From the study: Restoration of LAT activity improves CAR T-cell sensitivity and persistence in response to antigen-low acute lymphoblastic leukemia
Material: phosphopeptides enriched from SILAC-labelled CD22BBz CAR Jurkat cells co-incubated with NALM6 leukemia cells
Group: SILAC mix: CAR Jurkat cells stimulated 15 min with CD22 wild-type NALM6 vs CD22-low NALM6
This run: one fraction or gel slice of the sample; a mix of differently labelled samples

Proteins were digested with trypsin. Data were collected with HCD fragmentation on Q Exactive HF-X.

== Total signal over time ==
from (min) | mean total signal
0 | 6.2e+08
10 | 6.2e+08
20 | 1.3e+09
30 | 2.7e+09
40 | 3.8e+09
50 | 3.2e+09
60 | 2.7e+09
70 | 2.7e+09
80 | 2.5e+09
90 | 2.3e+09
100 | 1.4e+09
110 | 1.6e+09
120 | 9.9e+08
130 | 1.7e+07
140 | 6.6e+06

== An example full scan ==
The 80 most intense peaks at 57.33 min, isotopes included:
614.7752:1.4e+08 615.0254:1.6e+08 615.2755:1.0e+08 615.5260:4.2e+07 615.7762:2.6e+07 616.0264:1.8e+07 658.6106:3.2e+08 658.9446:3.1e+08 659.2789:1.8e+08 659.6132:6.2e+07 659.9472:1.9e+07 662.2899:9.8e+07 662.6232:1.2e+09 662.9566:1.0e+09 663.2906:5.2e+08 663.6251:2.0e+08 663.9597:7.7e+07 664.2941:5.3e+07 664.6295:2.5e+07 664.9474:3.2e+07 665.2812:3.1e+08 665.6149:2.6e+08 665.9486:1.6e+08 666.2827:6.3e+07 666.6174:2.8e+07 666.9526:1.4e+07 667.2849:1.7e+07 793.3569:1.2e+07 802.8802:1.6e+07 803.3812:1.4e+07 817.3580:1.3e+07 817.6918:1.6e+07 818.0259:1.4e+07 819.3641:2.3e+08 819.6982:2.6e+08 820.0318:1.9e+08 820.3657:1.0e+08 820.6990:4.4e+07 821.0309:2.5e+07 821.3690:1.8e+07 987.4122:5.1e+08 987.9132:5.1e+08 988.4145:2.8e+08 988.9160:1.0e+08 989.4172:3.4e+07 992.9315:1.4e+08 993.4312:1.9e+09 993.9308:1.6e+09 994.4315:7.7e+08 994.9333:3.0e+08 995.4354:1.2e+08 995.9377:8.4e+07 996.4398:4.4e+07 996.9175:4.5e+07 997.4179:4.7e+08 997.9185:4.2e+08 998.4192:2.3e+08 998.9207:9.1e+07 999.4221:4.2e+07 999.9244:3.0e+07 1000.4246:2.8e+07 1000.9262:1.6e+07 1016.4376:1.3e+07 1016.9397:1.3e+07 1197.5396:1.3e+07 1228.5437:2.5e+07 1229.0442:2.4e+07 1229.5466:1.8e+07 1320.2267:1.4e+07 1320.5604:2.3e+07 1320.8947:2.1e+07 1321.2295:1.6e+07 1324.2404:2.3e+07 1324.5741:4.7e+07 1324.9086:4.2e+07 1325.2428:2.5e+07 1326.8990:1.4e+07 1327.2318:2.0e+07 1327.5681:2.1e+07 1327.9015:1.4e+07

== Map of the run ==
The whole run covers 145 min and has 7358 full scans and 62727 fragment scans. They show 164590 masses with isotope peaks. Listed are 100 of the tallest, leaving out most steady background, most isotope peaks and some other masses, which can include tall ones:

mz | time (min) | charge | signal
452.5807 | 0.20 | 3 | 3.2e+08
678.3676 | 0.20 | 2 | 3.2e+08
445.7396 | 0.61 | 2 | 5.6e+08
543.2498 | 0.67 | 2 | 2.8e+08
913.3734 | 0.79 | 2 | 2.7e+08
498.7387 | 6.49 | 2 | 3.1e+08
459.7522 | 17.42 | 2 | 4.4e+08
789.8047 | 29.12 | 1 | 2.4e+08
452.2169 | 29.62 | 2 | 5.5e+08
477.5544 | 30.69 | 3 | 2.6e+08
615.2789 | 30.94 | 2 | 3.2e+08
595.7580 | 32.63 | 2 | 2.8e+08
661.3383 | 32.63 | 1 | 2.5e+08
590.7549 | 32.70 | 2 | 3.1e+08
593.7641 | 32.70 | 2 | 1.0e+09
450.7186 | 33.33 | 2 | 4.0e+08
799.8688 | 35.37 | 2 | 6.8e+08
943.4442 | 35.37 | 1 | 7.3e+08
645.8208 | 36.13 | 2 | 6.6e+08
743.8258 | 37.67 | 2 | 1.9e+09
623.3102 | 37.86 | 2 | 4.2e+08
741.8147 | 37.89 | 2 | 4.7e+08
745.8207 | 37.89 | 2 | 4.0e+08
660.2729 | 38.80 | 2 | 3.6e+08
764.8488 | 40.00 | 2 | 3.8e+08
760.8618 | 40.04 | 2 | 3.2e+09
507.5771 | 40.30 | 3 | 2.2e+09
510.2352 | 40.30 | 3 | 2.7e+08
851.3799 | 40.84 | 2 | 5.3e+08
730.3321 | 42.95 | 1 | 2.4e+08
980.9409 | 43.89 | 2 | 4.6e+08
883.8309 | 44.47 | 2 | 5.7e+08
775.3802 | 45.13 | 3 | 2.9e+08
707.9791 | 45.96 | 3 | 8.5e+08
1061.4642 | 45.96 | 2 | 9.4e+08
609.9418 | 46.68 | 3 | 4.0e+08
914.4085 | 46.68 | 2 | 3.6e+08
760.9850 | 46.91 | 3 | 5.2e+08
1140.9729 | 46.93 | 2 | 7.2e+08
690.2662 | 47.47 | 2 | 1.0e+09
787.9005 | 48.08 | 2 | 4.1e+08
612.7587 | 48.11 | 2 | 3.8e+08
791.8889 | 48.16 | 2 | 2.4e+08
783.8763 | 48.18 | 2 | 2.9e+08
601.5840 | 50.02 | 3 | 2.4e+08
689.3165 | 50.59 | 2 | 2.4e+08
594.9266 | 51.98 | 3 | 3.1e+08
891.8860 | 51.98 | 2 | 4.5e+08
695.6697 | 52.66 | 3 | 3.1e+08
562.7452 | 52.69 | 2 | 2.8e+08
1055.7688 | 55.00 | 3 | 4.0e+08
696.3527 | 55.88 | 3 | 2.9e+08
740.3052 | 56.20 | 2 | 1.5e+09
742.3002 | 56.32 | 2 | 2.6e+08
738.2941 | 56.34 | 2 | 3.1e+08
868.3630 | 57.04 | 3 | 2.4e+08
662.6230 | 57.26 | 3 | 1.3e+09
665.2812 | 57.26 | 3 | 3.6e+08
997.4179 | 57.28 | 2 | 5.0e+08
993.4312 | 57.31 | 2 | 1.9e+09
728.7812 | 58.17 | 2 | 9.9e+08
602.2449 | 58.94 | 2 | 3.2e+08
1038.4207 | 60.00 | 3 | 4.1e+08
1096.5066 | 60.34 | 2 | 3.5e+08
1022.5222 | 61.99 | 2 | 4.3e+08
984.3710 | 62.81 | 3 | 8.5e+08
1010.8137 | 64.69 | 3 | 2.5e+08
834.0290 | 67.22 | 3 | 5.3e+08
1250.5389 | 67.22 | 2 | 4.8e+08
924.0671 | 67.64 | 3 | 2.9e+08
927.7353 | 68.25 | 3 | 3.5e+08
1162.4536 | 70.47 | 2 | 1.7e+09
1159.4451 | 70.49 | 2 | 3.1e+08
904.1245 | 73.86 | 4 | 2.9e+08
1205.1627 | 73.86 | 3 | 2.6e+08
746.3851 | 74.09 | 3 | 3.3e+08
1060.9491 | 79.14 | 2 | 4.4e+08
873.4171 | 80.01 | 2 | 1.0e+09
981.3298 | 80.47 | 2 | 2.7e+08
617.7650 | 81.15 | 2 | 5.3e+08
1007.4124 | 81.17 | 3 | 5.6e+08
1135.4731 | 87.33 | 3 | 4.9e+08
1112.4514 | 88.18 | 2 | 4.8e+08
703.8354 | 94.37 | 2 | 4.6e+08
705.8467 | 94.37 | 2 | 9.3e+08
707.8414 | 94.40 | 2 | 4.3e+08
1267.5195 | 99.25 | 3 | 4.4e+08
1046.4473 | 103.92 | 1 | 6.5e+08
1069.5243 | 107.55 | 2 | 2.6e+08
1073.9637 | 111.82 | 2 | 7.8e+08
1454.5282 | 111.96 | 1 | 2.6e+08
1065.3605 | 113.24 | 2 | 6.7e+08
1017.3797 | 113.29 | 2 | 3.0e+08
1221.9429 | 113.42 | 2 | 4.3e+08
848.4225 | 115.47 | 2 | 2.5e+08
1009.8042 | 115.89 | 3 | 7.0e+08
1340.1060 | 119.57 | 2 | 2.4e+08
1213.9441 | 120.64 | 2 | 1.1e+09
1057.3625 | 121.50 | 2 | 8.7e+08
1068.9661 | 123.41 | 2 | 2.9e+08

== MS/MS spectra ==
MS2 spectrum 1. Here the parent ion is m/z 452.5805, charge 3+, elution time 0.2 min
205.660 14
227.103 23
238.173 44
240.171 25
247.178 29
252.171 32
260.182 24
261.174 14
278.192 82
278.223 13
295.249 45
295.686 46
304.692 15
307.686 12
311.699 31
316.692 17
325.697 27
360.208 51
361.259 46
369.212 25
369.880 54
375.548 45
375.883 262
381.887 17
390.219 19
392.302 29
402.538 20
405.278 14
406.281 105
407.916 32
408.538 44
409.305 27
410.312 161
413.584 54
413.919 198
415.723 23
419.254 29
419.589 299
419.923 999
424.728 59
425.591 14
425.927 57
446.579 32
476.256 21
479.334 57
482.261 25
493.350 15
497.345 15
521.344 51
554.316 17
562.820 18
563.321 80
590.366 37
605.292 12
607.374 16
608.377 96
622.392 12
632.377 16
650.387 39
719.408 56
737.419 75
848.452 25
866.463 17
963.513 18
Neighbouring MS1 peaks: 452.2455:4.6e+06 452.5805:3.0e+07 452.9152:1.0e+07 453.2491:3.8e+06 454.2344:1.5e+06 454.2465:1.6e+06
Likeliest peptide: R(+6.02)K(+4.03)PEEES(+79.97)PR(+6.02)K(+4.03)
Estimated confidence: probable, 90%
Close rivals: none in contention
From: Nuclear autoantigenic sperm protein (NASP, P49321)
Fragment matches:
419.923	p-98^3
410.312	y3
608.377	y5-98
737.419	y6-98
424.728	b7-98^2
479.334	y4-98
521.344	b4
295.249	b2
650.387	b5
446.579	p-18^3
252.171	b4-18^2
392.302	b3
325.697	b5^2
369.212	y6-98^2
848.452	b7-98
240.171	y4-98^2
482.261	y8-98^2
260.182	int PR(+6.02)
227.103	int PE
390.219	b6^2
963.513	y8-98
554.316	b9-98^2
316.692	b5-18^2
866.463	y7-98
632.377	b5-18
304.692	y5-98^2
493.350	a4
261.174	b4^2
205.660	y3^2
278.223	b2-17
622.392	a5

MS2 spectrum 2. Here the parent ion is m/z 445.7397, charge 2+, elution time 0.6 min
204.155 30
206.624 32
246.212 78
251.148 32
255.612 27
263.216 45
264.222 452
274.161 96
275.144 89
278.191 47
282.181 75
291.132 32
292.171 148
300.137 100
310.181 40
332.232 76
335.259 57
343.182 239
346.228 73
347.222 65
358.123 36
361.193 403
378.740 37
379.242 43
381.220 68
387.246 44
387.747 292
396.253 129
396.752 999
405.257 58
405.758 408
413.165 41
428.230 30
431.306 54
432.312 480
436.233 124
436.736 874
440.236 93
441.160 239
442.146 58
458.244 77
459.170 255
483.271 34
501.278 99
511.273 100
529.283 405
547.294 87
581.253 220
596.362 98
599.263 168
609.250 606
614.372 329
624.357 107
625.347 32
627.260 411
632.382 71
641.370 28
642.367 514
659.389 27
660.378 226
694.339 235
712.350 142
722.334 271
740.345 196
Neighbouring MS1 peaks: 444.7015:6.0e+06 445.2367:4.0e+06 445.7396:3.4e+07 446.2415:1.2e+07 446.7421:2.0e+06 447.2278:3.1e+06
Likeliest peptide: ER(+6.02)S(+79.97)PALK(+4.03)
Estimated confidence: confident, 99%
Close rivals: none in contention
From: Thyroid hormone receptor-associated protein 3 (THRAP3, Q9Y2W1)
Fragment matches:
396.752	p-98^2
436.736	p-18^2
609.250	b5-18
642.367	b6-98
432.312	y4
264.222	y2
627.260	b5
529.283	b5-98
361.193	b3-98
722.334	b6-18
459.170	b3
441.160	b3-18
740.345	b6
599.263	a5
292.171	b2
712.350	a6
274.161	b2-18
275.144	b2-17
246.212	y2-18
458.244	b4-98
332.232	y6-98^2
282.181	int PAL
381.220	y6^2
442.146	b3-17
335.259	y3

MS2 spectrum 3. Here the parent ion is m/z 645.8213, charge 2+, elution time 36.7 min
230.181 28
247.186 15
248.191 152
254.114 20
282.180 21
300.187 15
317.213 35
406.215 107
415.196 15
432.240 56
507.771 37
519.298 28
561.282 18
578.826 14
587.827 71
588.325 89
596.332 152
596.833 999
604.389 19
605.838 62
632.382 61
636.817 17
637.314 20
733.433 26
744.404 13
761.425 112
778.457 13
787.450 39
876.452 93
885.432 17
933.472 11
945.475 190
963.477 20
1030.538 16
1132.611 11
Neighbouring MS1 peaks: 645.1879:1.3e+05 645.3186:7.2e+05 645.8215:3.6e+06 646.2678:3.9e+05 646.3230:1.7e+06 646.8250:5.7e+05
Likeliest peptide: R(+6.02)AGDLLEDS(+79.97)PK(+4.03)
Estimated confidence: confident, 99%
Close rivals: none in contention
From: Hepatoma-derived growth factor (HDGF, P51858)
Fragment matches:
596.833	p-98^2
945.475	b9-98
248.191	y2
761.425	b7
406.215	b4
876.452	b8
632.382	b6
432.240	y4-98
787.450	y7-98
317.213	y3-98
230.181	y2-18
519.298	b5
733.433	a7
637.314	p-18^2 isotope
604.389	a6
561.282	y5-98
636.817	p-18^2
885.432	y7
1030.538	y10-98
744.404	b7-17

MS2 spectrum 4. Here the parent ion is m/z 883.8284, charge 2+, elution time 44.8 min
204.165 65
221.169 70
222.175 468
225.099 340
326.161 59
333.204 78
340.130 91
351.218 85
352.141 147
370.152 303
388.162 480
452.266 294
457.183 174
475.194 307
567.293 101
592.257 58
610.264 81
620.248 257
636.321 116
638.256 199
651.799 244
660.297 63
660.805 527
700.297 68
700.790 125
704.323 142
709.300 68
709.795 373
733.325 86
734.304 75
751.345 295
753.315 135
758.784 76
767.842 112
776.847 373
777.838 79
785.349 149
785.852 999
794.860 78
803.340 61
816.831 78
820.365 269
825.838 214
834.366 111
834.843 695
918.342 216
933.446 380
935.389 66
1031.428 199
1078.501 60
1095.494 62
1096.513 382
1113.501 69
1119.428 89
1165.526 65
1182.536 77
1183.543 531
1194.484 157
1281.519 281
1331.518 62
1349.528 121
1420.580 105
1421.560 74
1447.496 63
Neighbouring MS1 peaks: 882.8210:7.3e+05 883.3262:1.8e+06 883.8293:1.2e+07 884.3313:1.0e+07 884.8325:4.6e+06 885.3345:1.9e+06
Likeliest peptide: YSHSYLS(+79.97)DS(+79.97)DTEAK(+4.03)
Estimated confidence: confident, 99%
Close rivals: none in contention
From: Unconventional myosin-XVIIIa (MYO18A, Q92614)
Fragment matches:
834.843	p-98^2
388.162	b3
222.175	y2
709.795	y12-98^2
225.099	int SH
475.194	b4
370.152	b3-18
751.345	b6
452.266	y4
1281.519	y11-98
820.365	b7-98
620.248	b5-18
918.342	b7
1031.428	y9-98
638.256	b5
457.183	b4-18
1194.484	y10-98
753.315	y13-98^2
636.321	y6-98
567.293	y5
733.325	b6-18
351.218	y3
610.264	a5
333.204	y3-18
758.784	y12^2
935.389	b8-98
204.165	y2-18
1447.496	b12-98

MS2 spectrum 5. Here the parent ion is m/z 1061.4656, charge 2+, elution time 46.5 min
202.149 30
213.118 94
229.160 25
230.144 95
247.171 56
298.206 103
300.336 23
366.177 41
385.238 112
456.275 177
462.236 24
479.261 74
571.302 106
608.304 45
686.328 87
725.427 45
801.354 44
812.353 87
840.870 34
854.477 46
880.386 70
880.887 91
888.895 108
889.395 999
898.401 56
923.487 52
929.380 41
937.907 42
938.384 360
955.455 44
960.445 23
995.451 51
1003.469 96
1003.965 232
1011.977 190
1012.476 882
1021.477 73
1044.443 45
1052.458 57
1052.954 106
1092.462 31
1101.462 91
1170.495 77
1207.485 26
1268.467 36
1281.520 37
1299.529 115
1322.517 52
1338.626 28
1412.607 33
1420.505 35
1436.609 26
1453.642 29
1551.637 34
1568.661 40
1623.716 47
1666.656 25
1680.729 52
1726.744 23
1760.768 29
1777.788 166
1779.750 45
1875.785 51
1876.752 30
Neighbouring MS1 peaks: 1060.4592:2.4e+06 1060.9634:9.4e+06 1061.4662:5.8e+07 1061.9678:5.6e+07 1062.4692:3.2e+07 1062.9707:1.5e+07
Likeliest peptide: NK(+4.03)PGPNIES(+79.97)GNEDDDASFK(+4.03)
Estimated confidence: confident, 99%
Close rivals: none in contention
From: Eukaryotic translation initiation factor 5B (EIF5B, O60841)
Fragment matches:
889.395	y17-98^2
1012.476	p-98^2
938.384	y17^2
456.275	y4
1777.788	y17-98
1299.529	y12-98
385.238	y3
571.302	y5
1052.954	p-17^2
298.206	y2
1003.469	b9-18
230.144	b2-17
1101.462	y10
812.353	y15-98^2
686.328	y6
1170.495	y11-98
479.261	int PGPNI
1021.477	b9
1052.458	p-18^2
247.171	b2
1680.729	y16-98
923.487	b9-98
1875.785	y17
995.451	y18-18^2
1623.716	y15-98
854.477	b8
608.304	int PGPNIE
725.427	b7
1044.443	y9
801.354	y7
955.455	y18-98^2
929.380	y17-18^2
366.177	int PGPN
1568.661	b15-98
1268.467	y11
1551.637	b14
840.870	y16-98^2
1412.607	y13-98
1453.642	b14-98
1338.626	b13-98
1436.609	b13
229.160	b2-18
1666.656	b15
1726.744	b17-98

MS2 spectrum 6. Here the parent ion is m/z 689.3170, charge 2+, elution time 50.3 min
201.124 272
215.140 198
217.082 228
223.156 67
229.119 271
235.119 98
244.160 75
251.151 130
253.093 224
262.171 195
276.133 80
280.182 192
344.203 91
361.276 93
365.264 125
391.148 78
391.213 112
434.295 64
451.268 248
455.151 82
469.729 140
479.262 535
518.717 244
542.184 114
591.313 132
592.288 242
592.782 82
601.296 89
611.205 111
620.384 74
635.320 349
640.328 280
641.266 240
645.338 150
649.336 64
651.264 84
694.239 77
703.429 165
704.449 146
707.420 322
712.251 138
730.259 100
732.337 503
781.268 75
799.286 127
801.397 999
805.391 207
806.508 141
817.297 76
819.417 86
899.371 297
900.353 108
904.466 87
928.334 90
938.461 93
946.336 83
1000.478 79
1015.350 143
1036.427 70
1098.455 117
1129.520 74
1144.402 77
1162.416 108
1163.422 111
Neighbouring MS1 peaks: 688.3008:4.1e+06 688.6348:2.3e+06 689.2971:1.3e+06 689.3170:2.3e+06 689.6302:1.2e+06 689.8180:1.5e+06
Likeliest peptide: DLLHPS(+79.97)PEEEK(+4.03)
Estimated confidence: confident, 99%
Close rivals: none in contention
From: Small ribosomal subunit protein eS27 (RPS27, P42677)
Fragment matches:
801.397	y7-98
479.262	b4
635.320	y5
899.371	y7
640.328	p-98^2
201.124	a2
229.119	b2
451.268	a4
518.717	y8^2
262.171	y2-18
280.182	y2
645.338	b6-98
469.729	y8-98^2
251.151	int LH
1098.455	b9
391.213	y3-18
235.119	int HP
938.461	y8-98
1000.478	b9-98
1129.520	b10-98
1036.427	y8
223.156	int LH-28

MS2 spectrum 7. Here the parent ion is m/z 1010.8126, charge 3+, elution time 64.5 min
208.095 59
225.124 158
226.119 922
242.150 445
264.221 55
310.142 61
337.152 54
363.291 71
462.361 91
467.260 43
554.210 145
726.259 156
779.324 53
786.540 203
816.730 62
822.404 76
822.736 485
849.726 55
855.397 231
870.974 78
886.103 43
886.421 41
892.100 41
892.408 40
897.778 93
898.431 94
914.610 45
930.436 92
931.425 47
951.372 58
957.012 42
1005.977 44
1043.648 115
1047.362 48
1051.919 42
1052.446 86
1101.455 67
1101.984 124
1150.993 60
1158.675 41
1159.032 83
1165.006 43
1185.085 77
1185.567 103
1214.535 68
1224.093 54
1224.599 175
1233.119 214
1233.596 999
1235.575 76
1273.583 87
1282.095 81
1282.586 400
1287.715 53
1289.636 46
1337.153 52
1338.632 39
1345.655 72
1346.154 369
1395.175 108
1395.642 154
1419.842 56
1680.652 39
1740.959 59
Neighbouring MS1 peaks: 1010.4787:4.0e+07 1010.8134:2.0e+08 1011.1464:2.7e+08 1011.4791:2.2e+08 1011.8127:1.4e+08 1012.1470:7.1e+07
Likeliest peptide: IQPQPPDEDGDHS(+79.97)DK(+4.03)EDEQPQVVVLK(+4.03)
Estimated confidence: confident, 99%
Close rivals: none in contention
From: Uncharacterized protein KIAA1143 (KIAA1143, Q96AT1)
Fragment matches:
1233.596	y22-98^2
226.119	int QP
242.150	b2
1282.586	y22^2
1346.154	y24-98^2
786.540	y7
225.124	b2-17
554.210	int PPDED
1043.648	y9
930.436	y24^3
462.361	y4
1273.583	y22-18^2
870.974	y15-98^2
1185.085	y21-98^2
363.291	y3
310.142	int PPD
1740.959	y15-98
1419.842	y12
264.221	y2
1287.715	y11
914.610	y8
1005.977	y17^2
467.260	b4
957.012	y17-98^2
1158.675	y10

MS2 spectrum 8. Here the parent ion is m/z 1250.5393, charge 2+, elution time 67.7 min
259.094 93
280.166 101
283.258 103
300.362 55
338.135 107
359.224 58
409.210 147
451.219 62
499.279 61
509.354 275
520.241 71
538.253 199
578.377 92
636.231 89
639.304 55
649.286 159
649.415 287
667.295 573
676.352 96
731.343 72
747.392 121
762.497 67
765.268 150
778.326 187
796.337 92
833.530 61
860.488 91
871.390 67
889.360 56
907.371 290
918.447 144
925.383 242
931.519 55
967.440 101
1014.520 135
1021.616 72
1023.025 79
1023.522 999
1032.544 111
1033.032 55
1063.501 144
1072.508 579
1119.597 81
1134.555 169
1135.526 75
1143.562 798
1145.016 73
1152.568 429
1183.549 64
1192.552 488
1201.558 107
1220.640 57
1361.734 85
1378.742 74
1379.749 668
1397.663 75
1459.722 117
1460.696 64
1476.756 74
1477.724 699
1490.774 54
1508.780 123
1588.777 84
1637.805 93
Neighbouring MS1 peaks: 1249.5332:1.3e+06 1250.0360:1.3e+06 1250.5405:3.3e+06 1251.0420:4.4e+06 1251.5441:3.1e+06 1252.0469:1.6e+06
Likeliest peptide: EEPLS(+79.97)EEEPC(+57.02)TSTAIAS(+79.97)PEK(+4.03)K(+4.03)
Estimated confidence: confident, 99%
Close rivals: none in contention
From: Nucleolar protein 58 (NOP58, Q9Y2X3)
Fragment matches:
1477.724	y13
1379.749	y13-98
1072.508	y19-98^2
667.295	b6-98
649.415	y6-98
509.354	y4
925.383	b8-98
538.253	b5-98
765.268	b6
1508.780	y14-98
747.392	y6
1459.722	y13-18
1032.544	y9
338.135	b3-18
1201.558	p-98^2
283.258	y2
967.440	y17-98^2
676.352	y5
1637.805	y15-98
259.094	b2
578.377	y5-98
796.337	b7-98
860.488	y7
636.231	b5
1588.777	y14-18
1119.597	y10
1021.616	y10-98
762.497	y7-98
1460.696	y13-17
451.219	b4-18
833.530	y8-98
359.224	int PEK(+4.03)
1220.640	y11
931.519	y8

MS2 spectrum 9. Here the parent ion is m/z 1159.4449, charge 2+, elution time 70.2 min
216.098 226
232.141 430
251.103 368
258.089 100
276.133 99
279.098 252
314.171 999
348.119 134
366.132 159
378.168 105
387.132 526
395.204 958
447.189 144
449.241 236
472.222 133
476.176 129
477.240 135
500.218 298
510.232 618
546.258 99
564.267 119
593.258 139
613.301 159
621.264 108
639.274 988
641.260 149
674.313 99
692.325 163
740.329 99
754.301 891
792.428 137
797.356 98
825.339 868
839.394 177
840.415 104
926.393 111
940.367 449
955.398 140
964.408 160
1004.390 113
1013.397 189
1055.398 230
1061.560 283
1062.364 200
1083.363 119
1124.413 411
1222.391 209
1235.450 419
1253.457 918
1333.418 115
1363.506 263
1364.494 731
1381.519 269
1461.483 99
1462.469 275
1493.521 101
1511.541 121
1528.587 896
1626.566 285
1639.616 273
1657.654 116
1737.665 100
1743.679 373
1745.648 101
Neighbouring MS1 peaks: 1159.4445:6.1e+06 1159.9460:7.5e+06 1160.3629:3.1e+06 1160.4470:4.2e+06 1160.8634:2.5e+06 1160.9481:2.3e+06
Likeliest peptide: VVDYSQFQES(+79.97)DDADEDYGR
Estimated confidence: confident, 99%
Close rivals: none in contention
From: Nuclear ubiquitous casein and cyclin-dependent kinase substrate 1 (NUCKS1, Q9H1E3)
Fragment matches:
314.171	b3
639.274	y5
395.204	y3
1253.457	y11-98
1528.587	y13-98
754.301	y6
825.339	y7
510.232	y4
940.367	y8
232.141	y2
1124.413	y10-98
1743.679	y15-98
251.103	int YS
1626.566	y13
1462.469	y12-17
1381.519	y12-98
279.098	int DY
449.241	a4
1055.398	y9
216.098	int SQ
1222.391	y10
839.394	b7
692.325	b6
366.132	int DYS
477.240	b4
348.119	int DYS-18
564.267	b5
1333.418	y11-18
621.264	y5-18
378.168	int VDY
674.313	b6-18
546.258	b5-18
1461.483	y12-18
276.133	int QF

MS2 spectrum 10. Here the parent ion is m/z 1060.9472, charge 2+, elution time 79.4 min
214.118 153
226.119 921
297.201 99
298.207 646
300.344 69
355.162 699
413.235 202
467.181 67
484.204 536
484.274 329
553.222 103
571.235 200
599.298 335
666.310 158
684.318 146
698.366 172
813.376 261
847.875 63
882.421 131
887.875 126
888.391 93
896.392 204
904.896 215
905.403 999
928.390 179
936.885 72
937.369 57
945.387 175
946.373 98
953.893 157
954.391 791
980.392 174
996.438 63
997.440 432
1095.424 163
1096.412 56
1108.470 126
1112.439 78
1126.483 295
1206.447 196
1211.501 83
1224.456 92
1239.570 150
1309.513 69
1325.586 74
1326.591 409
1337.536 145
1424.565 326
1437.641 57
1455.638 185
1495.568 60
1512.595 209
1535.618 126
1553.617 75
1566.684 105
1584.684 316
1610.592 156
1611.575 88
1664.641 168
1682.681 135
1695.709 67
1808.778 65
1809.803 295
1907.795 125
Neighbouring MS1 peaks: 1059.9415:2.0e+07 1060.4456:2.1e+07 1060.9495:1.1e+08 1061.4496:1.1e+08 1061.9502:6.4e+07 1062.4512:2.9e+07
Likeliest peptide: NVPQEESLEDS(+79.97)DVDADFK(+4.03)
Estimated confidence: confident, 99%
Close rivals: none in contention
From: Importin subunit alpha-4 (KPNA3, O00505)
Fragment matches:
905.403	y16-98^2
226.119	int PQ
954.391	y16^2
355.162	int PQE
298.207	y2
484.204	int PQEE
997.440	y9-98
1326.591	y12-98
599.298	y5
484.274	y4
1424.565	y12
1584.684	y14-98
1809.803	y16-98
1126.483	y10-98
413.235	y3
571.235	int PQEES
1206.447	y10-18
1455.638	y13-98
945.387	y16-18^2
980.392	y8
698.366	y6
1664.641	y14-18
1095.424	y9
214.118	b2
1239.570	y11-98
684.318	int PQEESL
1337.536	y11
1682.681	y14
882.421	y8-98
1535.618	y13-18
1907.795	y16
1224.456	y10
1553.617	y13

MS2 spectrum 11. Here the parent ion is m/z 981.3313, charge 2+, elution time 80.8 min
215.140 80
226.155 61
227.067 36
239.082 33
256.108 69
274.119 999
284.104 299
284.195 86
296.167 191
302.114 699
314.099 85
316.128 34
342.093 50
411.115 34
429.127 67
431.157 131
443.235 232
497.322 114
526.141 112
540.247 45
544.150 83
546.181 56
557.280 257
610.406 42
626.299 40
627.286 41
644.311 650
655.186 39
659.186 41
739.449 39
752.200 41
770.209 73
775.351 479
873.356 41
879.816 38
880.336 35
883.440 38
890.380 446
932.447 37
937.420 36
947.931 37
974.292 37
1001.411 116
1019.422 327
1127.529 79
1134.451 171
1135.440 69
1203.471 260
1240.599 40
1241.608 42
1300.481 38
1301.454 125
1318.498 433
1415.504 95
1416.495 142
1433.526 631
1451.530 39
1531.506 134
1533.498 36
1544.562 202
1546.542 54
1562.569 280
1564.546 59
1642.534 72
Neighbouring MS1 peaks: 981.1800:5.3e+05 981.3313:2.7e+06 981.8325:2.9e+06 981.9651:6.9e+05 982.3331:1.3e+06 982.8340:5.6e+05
Likeliest peptide: DWEDDS(+79.97)DEDMSNFDR(+6.02)
Estimated confidence: confident, 99%
Close rivals: none in contention
From: Prostaglandin E synthase 3 (PTGES3, Q15185)
Fragment matches:
274.119	a2
302.114	b2
644.311	y5
1433.526	y12-98
775.351	y6
890.380	y7
1318.498	y11-98
1019.422	y8
284.104	b2-18
1562.569	y13-98
1203.471	y10-98
557.280	y4
443.235	y3
296.167	y2
1134.451	y9
1531.506	y12
431.157	b3
1301.454	y10
1001.411	y8-18
1642.534	y13-18
546.181	b4
540.247	y4-17
627.286	y5-17
873.356	y7-17
626.299	y5-18
316.128	int WE

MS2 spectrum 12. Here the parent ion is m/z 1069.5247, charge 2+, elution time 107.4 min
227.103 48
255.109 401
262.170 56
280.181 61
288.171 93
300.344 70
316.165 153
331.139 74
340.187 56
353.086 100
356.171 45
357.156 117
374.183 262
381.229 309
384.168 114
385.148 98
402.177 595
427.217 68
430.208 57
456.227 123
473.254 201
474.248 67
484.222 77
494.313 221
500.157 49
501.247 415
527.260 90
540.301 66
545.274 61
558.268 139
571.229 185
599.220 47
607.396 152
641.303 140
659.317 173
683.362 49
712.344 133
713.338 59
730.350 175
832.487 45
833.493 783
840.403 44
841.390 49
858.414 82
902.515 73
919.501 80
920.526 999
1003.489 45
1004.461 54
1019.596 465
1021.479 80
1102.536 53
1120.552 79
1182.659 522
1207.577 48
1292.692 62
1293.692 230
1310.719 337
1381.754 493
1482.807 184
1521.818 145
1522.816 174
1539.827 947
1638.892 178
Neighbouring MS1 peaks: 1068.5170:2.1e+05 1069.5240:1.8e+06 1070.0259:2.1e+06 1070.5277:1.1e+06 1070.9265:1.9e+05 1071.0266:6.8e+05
Likeliest peptide: ANS(+79.97)FVGTAQYVSPELLTEK(+4.03)
Estimated confidence: confident, 99%
Close rivals: none in contention
From: 3-phosphoinositide-dependent protein kinase 1 (PDPK1, O15530) (or a close relative)
Fragment matches:
920.526	y8
1539.827	y14
833.493	y7
402.177	b4-98
1182.659	y10
1381.754	y12
1019.596	y9
501.247	b5-98
255.109	b3-98
1310.719	y11
381.229	y3
1293.692	y11-17
494.313	y4
571.229	a5
1482.807	y13
1638.892	y15
730.350	b8-98
1522.816	y14-18 isotope
659.317	b7-98
607.396	y5
1521.818	y14-18
558.268	b6-98
353.086	b3
858.414	b9-98
1021.479	b10-98
1120.552	b11-98
902.515	y8-18
427.217	int SPEL
280.181	y2
340.187	int PEL
262.170	y2-18
683.362	int PELLTE
500.157	b4
1207.577	b12-98
227.103	int PE
599.220	b5

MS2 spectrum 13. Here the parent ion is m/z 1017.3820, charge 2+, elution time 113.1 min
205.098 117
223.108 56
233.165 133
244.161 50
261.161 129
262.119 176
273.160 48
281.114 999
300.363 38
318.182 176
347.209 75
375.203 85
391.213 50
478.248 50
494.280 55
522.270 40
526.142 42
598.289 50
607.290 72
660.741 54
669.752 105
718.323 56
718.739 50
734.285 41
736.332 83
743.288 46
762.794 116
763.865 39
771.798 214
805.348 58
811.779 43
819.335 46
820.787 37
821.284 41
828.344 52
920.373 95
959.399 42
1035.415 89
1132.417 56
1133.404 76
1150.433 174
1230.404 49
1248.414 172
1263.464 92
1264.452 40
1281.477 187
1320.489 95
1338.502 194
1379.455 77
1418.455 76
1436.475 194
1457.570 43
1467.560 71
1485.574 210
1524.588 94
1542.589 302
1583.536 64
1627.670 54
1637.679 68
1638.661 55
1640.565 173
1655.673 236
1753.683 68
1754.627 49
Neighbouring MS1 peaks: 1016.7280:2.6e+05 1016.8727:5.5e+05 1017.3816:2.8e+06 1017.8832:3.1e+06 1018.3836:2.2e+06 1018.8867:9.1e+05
Likeliest peptide: K(+4.03)EESEES(+79.97)DDDMGFGLFD
Estimated confidence: confident, 99%
Close rivals: none in contention
From: Large ribosomal subunit protein P2 (RPLP2, P05387) (or a close relative)
Fragment matches:
281.114	y2
1542.589	b14-98
1655.673	b15-98
771.798	b14-98^2
1485.574	b13-98
1338.502	b12-98
1436.475	b12
1281.477	b11-98
318.182	int FGL
262.119	int GFG
1150.433	b10-98
1640.565	b14
1248.414	b10
233.165	int LF-28
261.161	int LF
205.098	int GF
669.752	b12-98^2
920.373	b8-98
1035.415	b9-98
375.203	int GFGL
736.332	b6
1379.455	b11
1418.455	b12-18
607.290	b5
1583.536	b13
805.348	b7-98
718.323	b6-18
828.344	b15-98^2
718.739	b12^2
598.289	y5
478.248	b4
244.161	b2-18
391.213	b3
1230.404	b10-18
743.288	b13-98^2
811.779	b14-18^2
821.284	b14^2 isotope
820.787	b14^2

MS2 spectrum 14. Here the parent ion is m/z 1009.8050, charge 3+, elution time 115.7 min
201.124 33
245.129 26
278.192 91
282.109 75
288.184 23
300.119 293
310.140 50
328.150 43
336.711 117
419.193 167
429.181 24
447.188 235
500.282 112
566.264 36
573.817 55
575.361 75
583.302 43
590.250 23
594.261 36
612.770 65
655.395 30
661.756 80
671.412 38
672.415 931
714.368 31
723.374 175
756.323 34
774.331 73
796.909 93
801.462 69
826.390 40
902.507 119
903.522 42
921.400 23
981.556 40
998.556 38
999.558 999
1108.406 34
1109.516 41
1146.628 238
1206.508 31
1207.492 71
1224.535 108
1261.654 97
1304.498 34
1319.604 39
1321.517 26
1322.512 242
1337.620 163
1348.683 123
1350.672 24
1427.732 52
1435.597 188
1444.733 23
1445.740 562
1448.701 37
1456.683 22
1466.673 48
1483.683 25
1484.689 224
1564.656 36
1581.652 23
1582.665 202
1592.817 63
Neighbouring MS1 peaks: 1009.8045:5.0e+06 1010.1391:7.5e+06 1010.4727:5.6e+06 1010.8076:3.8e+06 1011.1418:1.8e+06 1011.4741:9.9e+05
Likeliest peptide: K(+4.03)TSFDQDS(+79.97)DVDIFPSDFPTEPPSLPR(+6.02)
Estimated confidence: confident, 99%
Close rivals: none in contention
From: DNA topoisomerase 2-beta (TOP2B, Q02880)
Fragment matches:
999.558	y9
672.415	y6
1445.740	y13
300.119	int PSD
1322.512	b11
1146.628	y10
447.188	int FPSD
1484.689	b13-98
1582.665	b13
1435.597	b12
723.374	y13^2
1337.620	b12-98
1348.683	y12
902.507	y8
336.711	y6^2
500.282	y9^2
1224.535	b11-98
1261.654	y11
796.909	y14^2
278.192	y2
661.756	b11^2
575.361	y5
282.109	int PSD-18
1207.492	b10
801.462	y7
612.770	b11-98^2
1592.817	y14
573.817	y10^2
1427.732	y13-18
310.140	int PTE-18
583.302	b5
328.150	int PTE
1109.516	b10-98
826.390	b7
981.556	y9-18
1564.656	b13-18
1108.406	b9
1304.498	b11-18
201.124	int SL
714.368	y13-18^2
655.395	y6-17
245.129	int FP
288.184	y5^2

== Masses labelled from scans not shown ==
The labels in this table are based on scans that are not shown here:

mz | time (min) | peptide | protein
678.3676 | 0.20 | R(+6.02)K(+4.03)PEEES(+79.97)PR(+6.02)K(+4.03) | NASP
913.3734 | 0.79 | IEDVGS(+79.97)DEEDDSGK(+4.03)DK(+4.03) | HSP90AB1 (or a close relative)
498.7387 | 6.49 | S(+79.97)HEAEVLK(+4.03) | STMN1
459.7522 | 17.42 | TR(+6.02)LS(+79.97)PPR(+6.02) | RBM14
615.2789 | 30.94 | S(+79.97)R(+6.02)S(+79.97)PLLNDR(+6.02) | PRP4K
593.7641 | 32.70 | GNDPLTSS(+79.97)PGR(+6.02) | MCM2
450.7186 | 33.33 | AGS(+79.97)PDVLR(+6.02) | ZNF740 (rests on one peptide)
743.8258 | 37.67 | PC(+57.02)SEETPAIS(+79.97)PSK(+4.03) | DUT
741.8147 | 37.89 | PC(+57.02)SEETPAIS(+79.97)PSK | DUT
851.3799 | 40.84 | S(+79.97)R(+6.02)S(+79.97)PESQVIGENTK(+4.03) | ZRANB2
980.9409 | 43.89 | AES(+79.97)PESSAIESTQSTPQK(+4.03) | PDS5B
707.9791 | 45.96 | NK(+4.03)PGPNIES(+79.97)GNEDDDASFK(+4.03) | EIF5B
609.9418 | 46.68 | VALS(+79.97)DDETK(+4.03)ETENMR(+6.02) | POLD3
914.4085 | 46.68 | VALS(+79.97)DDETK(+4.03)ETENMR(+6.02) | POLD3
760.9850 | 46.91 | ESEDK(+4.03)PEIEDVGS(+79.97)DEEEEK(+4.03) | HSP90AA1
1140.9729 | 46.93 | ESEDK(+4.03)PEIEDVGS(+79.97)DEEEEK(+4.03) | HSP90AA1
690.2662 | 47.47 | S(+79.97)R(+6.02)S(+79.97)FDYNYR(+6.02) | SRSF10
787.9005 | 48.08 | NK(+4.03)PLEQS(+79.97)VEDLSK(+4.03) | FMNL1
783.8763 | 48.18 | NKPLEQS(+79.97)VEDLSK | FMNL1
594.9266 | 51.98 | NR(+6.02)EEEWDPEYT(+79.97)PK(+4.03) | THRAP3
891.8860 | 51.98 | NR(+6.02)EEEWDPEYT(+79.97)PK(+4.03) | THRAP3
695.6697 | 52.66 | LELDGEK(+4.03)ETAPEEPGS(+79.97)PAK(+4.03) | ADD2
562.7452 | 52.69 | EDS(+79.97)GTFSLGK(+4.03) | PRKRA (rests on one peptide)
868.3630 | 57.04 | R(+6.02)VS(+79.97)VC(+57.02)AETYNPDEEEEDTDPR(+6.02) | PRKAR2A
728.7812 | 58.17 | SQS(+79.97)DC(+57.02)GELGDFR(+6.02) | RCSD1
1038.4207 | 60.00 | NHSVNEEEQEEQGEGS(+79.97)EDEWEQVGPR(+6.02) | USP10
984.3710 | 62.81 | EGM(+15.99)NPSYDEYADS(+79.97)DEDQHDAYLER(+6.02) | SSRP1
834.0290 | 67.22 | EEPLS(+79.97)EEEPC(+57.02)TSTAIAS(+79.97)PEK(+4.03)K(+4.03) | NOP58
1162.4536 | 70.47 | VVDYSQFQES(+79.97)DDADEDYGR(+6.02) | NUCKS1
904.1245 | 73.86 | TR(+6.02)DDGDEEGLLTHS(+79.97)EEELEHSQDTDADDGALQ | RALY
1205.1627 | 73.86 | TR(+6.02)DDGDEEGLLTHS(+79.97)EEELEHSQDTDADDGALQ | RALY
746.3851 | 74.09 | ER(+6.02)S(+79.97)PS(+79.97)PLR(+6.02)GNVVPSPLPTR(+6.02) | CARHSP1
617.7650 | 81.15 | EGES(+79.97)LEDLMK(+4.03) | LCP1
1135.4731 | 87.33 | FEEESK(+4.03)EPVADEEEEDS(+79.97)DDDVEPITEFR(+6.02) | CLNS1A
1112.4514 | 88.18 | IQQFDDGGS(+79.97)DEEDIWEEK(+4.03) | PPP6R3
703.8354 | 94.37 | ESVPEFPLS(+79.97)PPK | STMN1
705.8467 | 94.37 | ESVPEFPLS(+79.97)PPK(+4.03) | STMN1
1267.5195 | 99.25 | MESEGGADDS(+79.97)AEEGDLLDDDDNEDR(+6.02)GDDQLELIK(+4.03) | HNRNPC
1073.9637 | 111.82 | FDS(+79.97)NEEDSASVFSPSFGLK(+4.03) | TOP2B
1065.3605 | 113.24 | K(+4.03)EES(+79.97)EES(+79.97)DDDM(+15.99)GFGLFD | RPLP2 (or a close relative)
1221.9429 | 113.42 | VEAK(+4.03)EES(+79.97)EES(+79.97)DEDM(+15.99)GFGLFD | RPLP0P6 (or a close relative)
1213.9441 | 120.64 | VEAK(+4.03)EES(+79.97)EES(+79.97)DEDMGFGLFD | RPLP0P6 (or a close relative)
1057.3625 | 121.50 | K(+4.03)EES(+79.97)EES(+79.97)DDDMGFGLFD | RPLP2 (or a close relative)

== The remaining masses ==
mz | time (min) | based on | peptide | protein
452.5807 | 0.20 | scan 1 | R(+6.02)K(+4.03)PEEES(+79.97)PR(+6.02)K(+4.03) | NASP
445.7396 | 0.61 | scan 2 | ER(+6.02)S(+79.97)PALK(+4.03) | THRAP3
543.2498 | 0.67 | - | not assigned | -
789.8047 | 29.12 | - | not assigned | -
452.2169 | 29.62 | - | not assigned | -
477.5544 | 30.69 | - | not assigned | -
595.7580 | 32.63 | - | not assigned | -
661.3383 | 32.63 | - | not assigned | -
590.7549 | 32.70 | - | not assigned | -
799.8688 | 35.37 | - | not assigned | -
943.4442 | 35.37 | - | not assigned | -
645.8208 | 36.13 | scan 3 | R(+6.02)AGDLLEDS(+79.97)PK(+4.03) | HDGF
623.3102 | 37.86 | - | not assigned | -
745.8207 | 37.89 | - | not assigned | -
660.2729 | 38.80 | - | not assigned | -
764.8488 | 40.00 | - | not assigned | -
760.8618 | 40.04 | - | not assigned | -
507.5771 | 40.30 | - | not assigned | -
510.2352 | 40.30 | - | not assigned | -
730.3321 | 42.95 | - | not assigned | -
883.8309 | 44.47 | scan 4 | YSHSYLS(+79.97)DS(+79.97)DTEAK(+4.03) | MYO18A
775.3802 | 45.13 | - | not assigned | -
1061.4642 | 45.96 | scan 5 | NK(+4.03)PGPNIES(+79.97)GNEDDDASFK(+4.03) | EIF5B
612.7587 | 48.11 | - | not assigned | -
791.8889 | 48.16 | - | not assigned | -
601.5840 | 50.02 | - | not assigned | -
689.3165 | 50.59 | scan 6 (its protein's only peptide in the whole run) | DLLHPS(+79.97)PEEEK(+4.03) | RPS27 (rests on one peptide)
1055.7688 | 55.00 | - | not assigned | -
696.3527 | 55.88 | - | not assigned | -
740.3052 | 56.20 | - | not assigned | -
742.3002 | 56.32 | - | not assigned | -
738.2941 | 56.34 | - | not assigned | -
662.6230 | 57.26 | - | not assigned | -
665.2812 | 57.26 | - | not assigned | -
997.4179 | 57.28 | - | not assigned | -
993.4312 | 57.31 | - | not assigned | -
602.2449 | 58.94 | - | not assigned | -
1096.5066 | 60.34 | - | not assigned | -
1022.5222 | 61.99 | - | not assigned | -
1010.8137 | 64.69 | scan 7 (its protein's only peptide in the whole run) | IQPQPPDEDGDHS(+79.97)DK(+4.03)EDEQPQVVVLK(+4.03) | KIAA1143 (rests on one peptide)
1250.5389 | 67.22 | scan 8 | EEPLS(+79.97)EEEPC(+57.02)TSTAIAS(+79.97)PEK(+4.03)K(+4.03) | NOP58
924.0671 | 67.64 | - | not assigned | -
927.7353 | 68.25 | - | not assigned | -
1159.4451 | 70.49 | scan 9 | VVDYSQFQES(+79.97)DDADEDYGR | NUCKS1
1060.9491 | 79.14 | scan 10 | NVPQEESLEDS(+79.97)DVDADFK(+4.03) | KPNA3
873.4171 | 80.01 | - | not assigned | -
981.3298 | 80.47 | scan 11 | DWEDDS(+79.97)DEDMSNFDR(+6.02) | PTGES3
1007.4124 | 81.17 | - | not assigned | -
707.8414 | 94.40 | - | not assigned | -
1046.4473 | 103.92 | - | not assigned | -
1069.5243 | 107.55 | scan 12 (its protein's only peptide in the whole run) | ANS(+79.97)FVGTAQYVSPELLTEK(+4.03) | PDPK1 (or a close relative) (rests on one peptide)
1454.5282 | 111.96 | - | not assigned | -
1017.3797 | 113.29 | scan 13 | K(+4.03)EESEES(+79.97)DDDMGFGLFD | RPLP2 (or a close relative)
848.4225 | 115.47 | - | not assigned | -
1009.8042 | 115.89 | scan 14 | K(+4.03)TSFDQDS(+79.97)DVDIFPSDFPTEPPSLPR(+6.02) | TOP2B
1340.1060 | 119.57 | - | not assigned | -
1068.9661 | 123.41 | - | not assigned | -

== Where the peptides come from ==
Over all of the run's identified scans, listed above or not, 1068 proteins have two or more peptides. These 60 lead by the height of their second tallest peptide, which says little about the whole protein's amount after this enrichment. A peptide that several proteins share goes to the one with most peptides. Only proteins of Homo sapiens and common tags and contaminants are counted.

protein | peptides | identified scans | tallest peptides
DNA topoisomerase 2-beta (TOP2B, Q02880) | 18 | 79 | 7.8e+08 7.0e+08 1.8e+08
DNA replication licensing factor MCM2 (MCM2, P49736) | 11 | 38 | 1.0e+09 5.1e+08 6.1e+07
Thyroid hormone receptor-associated protein 3 (THRAP3, Q9Y2W1) | 19 | 115 | 5.6e+08 3.1e+08 1.8e+08
Stathmin (STMN1, P16949) | 9 | 89 | 9.3e+08 3.1e+08 6.9e+07
Heterogeneous nuclear ribonucleoproteins C1/C2 (HNRNPC, P07910) | 7 | 121 | 4.4e+08 2.9e+08 6.5e+06
CapZ-interacting protein (RCSD1, Q6JBY9) | 11 | 67 | 9.9e+08 2.4e+08 2.3e+08
Large ribosomal subunit protein P2 (RPLP2, P05387) | 4 | 79 | 8.7e+08 1.8e+08 1.6e+07
Formin-like protein 1 (FMNL1, O95466) | 2 | 12 | 4.1e+08 1.7e+08
Proline-rich protein PRCC (PRCC, Q92733) | 2 | 18 | 1.8e+08 1.1e+08
Guanine nucleotide-binding protein-like 1 (GNL1, P36915) | 3 | 35 | 1.7e+08 1.0e+08 2.0e+06
High mobility group protein HMG-I/HMG-Y (HMGA1, P17096) | 4 | 12 | 1.2e+08 9.9e+07 3.9e+06
Splicing factor 3B subunit 1 (SF3B1, O75533) | 14 | 62 | 1.3e+08 8.7e+07 1.6e+07
Heat shock protein HSP 90-alpha (HSP90AA1, P07900) | 12 | 48 | 7.2e+08 8.3e+07 6.6e+07
Histone H1.5 (H1-5, P16401) | 7 | 24 | 1.9e+08 7.5e+07 4.6e+07
Plastin-2 (LCP1, P13796) | 5 | 46 | 5.3e+08 7.4e+07 3.8e+07
Hepatoma-derived growth factor (HDGF, P51858) | 6 | 27 | 6.6e+08 6.9e+07 3.7e+07
Heat shock protein HSP 90-beta (HSP90AB1, P08238) | 15 | 116 | 2.7e+08 6.4e+07 6.2e+07
Nucleophosmin (NPM1, P06748) | 11 | 361 | 1.2e+08 5.7e+07 3.8e+07
Regulation of nuclear pre-mRNA domain-containing protein 2 (RPRD2, Q5VT52) | 8 | 19 | 1.4e+08 5.7e+07 4.0e+07
Serine/arginine repetitive matrix protein 1 (SRRM1, Q8IYB3) | 25 | 138 | 1.3e+08 5.4e+07 3.8e+07
Protein IWS1 homolog (IWS1, Q96ST2) | 12 | 47 | 6.7e+07 5.2e+07 4.5e+07
Histone deacetylase 1 (HDAC1, Q13547) | 9 | 33 | 1.2e+08 4.9e+07 3.5e+06
Tuftelin-interacting protein 11 (TFIP11, Q9UBB9) | 5 | 17 | 5.5e+07 4.9e+07 2.4e+06
Serine/threonine-protein kinase PRP4 homolog (PRP4K, Q13523) | 13 | 46 | 3.2e+08 4.7e+07 2.8e+07
Torsin-1A-interacting protein 1 (TOR1AIP1, Q5JTV8) | 4 | 32 | 5.4e+07 4.6e+07 1.8e+06
Eukaryotic translation initiation factor 5B (EIF5B, O60841) | 9 | 79 | 9.4e+08 4.2e+07 6.7e+06
17S U2 SnRNP complex component HTATSF1 (HTATSF1, O43719) | 16 | 69 | 8.0e+07 4.2e+07 3.3e+07
Zinc finger C3HC-type protein 1 (ZC3HC1, Q86WB0) | 2 | 11 | 1.6e+08 4.2e+07
Rho GTPase-activating protein 35 (ARHGAP35, Q9NRY4) | 3 | 9 | 4.6e+07 4.2e+07 5.9e+06
FACT complex subunit SSRP1 (SSRP1, Q08945) | 5 | 43 | 8.5e+08 4.0e+07 7.2e+06
Nuclear mitotic apparatus protein 1 (NUMA1, Q14980) | 12 | 19 | 6.6e+07 4.0e+07 8.4e+06
E3 ubiquitin-protein ligase Topors (TOPORS, Q9NS56) | 2 | 10 | 1.6e+08 4.0e+07
Ribosome quality control complex subunit NEMF (NEMF, O60524) | 3 | 26 | 6.4e+07 3.9e+07 2.1e+06
Apoptotic chromatin condensation inducer in the nucleus (ACIN1, Q9UKV3) | 12 | 49 | 1.7e+08 3.8e+07 3.2e+07
Elongation factor 1-beta (EEF1B2, P24534) | 4 | 41 | 7.0e+07 3.8e+07 2.2e+06
Nucleolar protein 58 (NOP58, Q9Y2X3) | 4 | 16 | 5.3e+08 3.8e+07 3.1e+06
Stromal interaction molecule 1 (STIM1, Q13586) | 4 | 25 | 6.1e+07 3.7e+07 2.7e+07
Eukaryotic translation initiation factor 3 subunit C-like protein (EIF3CL, B5ME19) (or a close relative) | 5 | 11 | 1.7e+08 3.4e+07 2.8e+06
Nuclear ubiquitous casein and cyclin-dependent kinase substrate 1 (NUCKS1, Q9H1E3) | 14 | 300 | 1.7e+09 3.2e+07 2.3e+07
Sister chromatid cohesion protein PDS5 homolog B (PDS5B, Q9NTI5) | 9 | 27 | 4.6e+08 3.2e+07 1.7e+07
Neuron navigator 1 (NAV1, Q8NEY1) | 10 | 17 | 5.4e+07 3.2e+07 1.2e+07
Serine/arginine repetitive matrix protein 2 (SRRM2, Q9UQ35) | 46 | 135 | 2.3e+08 3.1e+07 2.8e+07
Bcl-2-associated transcription factor 1 (BCLAF1, Q9NYF8) | 17 | 49 | 5.6e+07 3.1e+07 2.2e+07
Chromosome alignment-maintaining phosphoprotein 1 (CHAMP1, Q96JM3) | 10 | 32 | 4.5e+07 3.1e+07 2.5e+07
PH-interacting protein (PHIP, Q8WWQ0) | 7 | 21 | 9.8e+07 3.0e+07 4.3e+06
cAMP-dependent protein kinase type II-alpha regulatory subunit (PRKAR2A, P13861) | 5 | 21 | 2.4e+08 3.0e+07 1.2e+07
Treslin (TICRR, Q7Z2Z1) | 6 | 12 | 4.5e+07 2.9e+07 1.1e+07
CLK4-associating serine/arginine rich protein (CLASRP, Q8N2M8) | 2 | 11 | 3.3e+07 2.9e+07
Potassium voltage-gated channel subfamily KQT member 5 (KCNQ5, Q9NR82) | 3 | 5 | 3.9e+07 2.8e+07 9.3e+06
Transcriptional regulator ATRX (ATRX, P46100) | 7 | 29 | 1.8e+08 2.7e+07 1.2e+07
Striatin (STRN, O43815) | 2 | 21 | 5.0e+07 2.7e+07
Microtubule-associated protein 1B (MAP1B, P46821) | 14 | 23 | 5.1e+07 2.6e+07 1.9e+07
E3 SUMO-protein ligase RanBP2 (RANBP2, P49792) | 8 | 42 | 3.3e+07 2.5e+07 1.2e+07
14-3-3 protein zeta/delta (YWHAZ, P63104) | 2 | 51 | 1.3e+08 2.4e+07
Cyclin-dependent kinase 12 (CDK12, Q9NYV4) | 7 | 21 | 3.6e+07 2.4e+07 5.1e+06
Calcium-regulated heat-stable protein 1 (CARHSP1, Q9Y2V2) | 4 | 21 | 3.3e+08 2.4e+07 2.0e+07
Paired amphipathic helix protein Sin3a (SIN3A, Q96ST3) | 7 | 14 | 3.2e+07 2.4e+07 8.5e+06
La-related protein 1 (LARP1, Q6PKG0) | 10 | 34 | 8.6e+07 2.3e+07 1.1e+07
Zinc finger CCCH domain-containing protein 13 (ZC3H13, Q5T200) | 11 | 26 | 3.8e+07 2.3e+07 1.1e+07
Zinc finger protein 609 (ZNF609, O15014) | 6 | 22 | 5.5e+07 2.3e+07 2.0e+07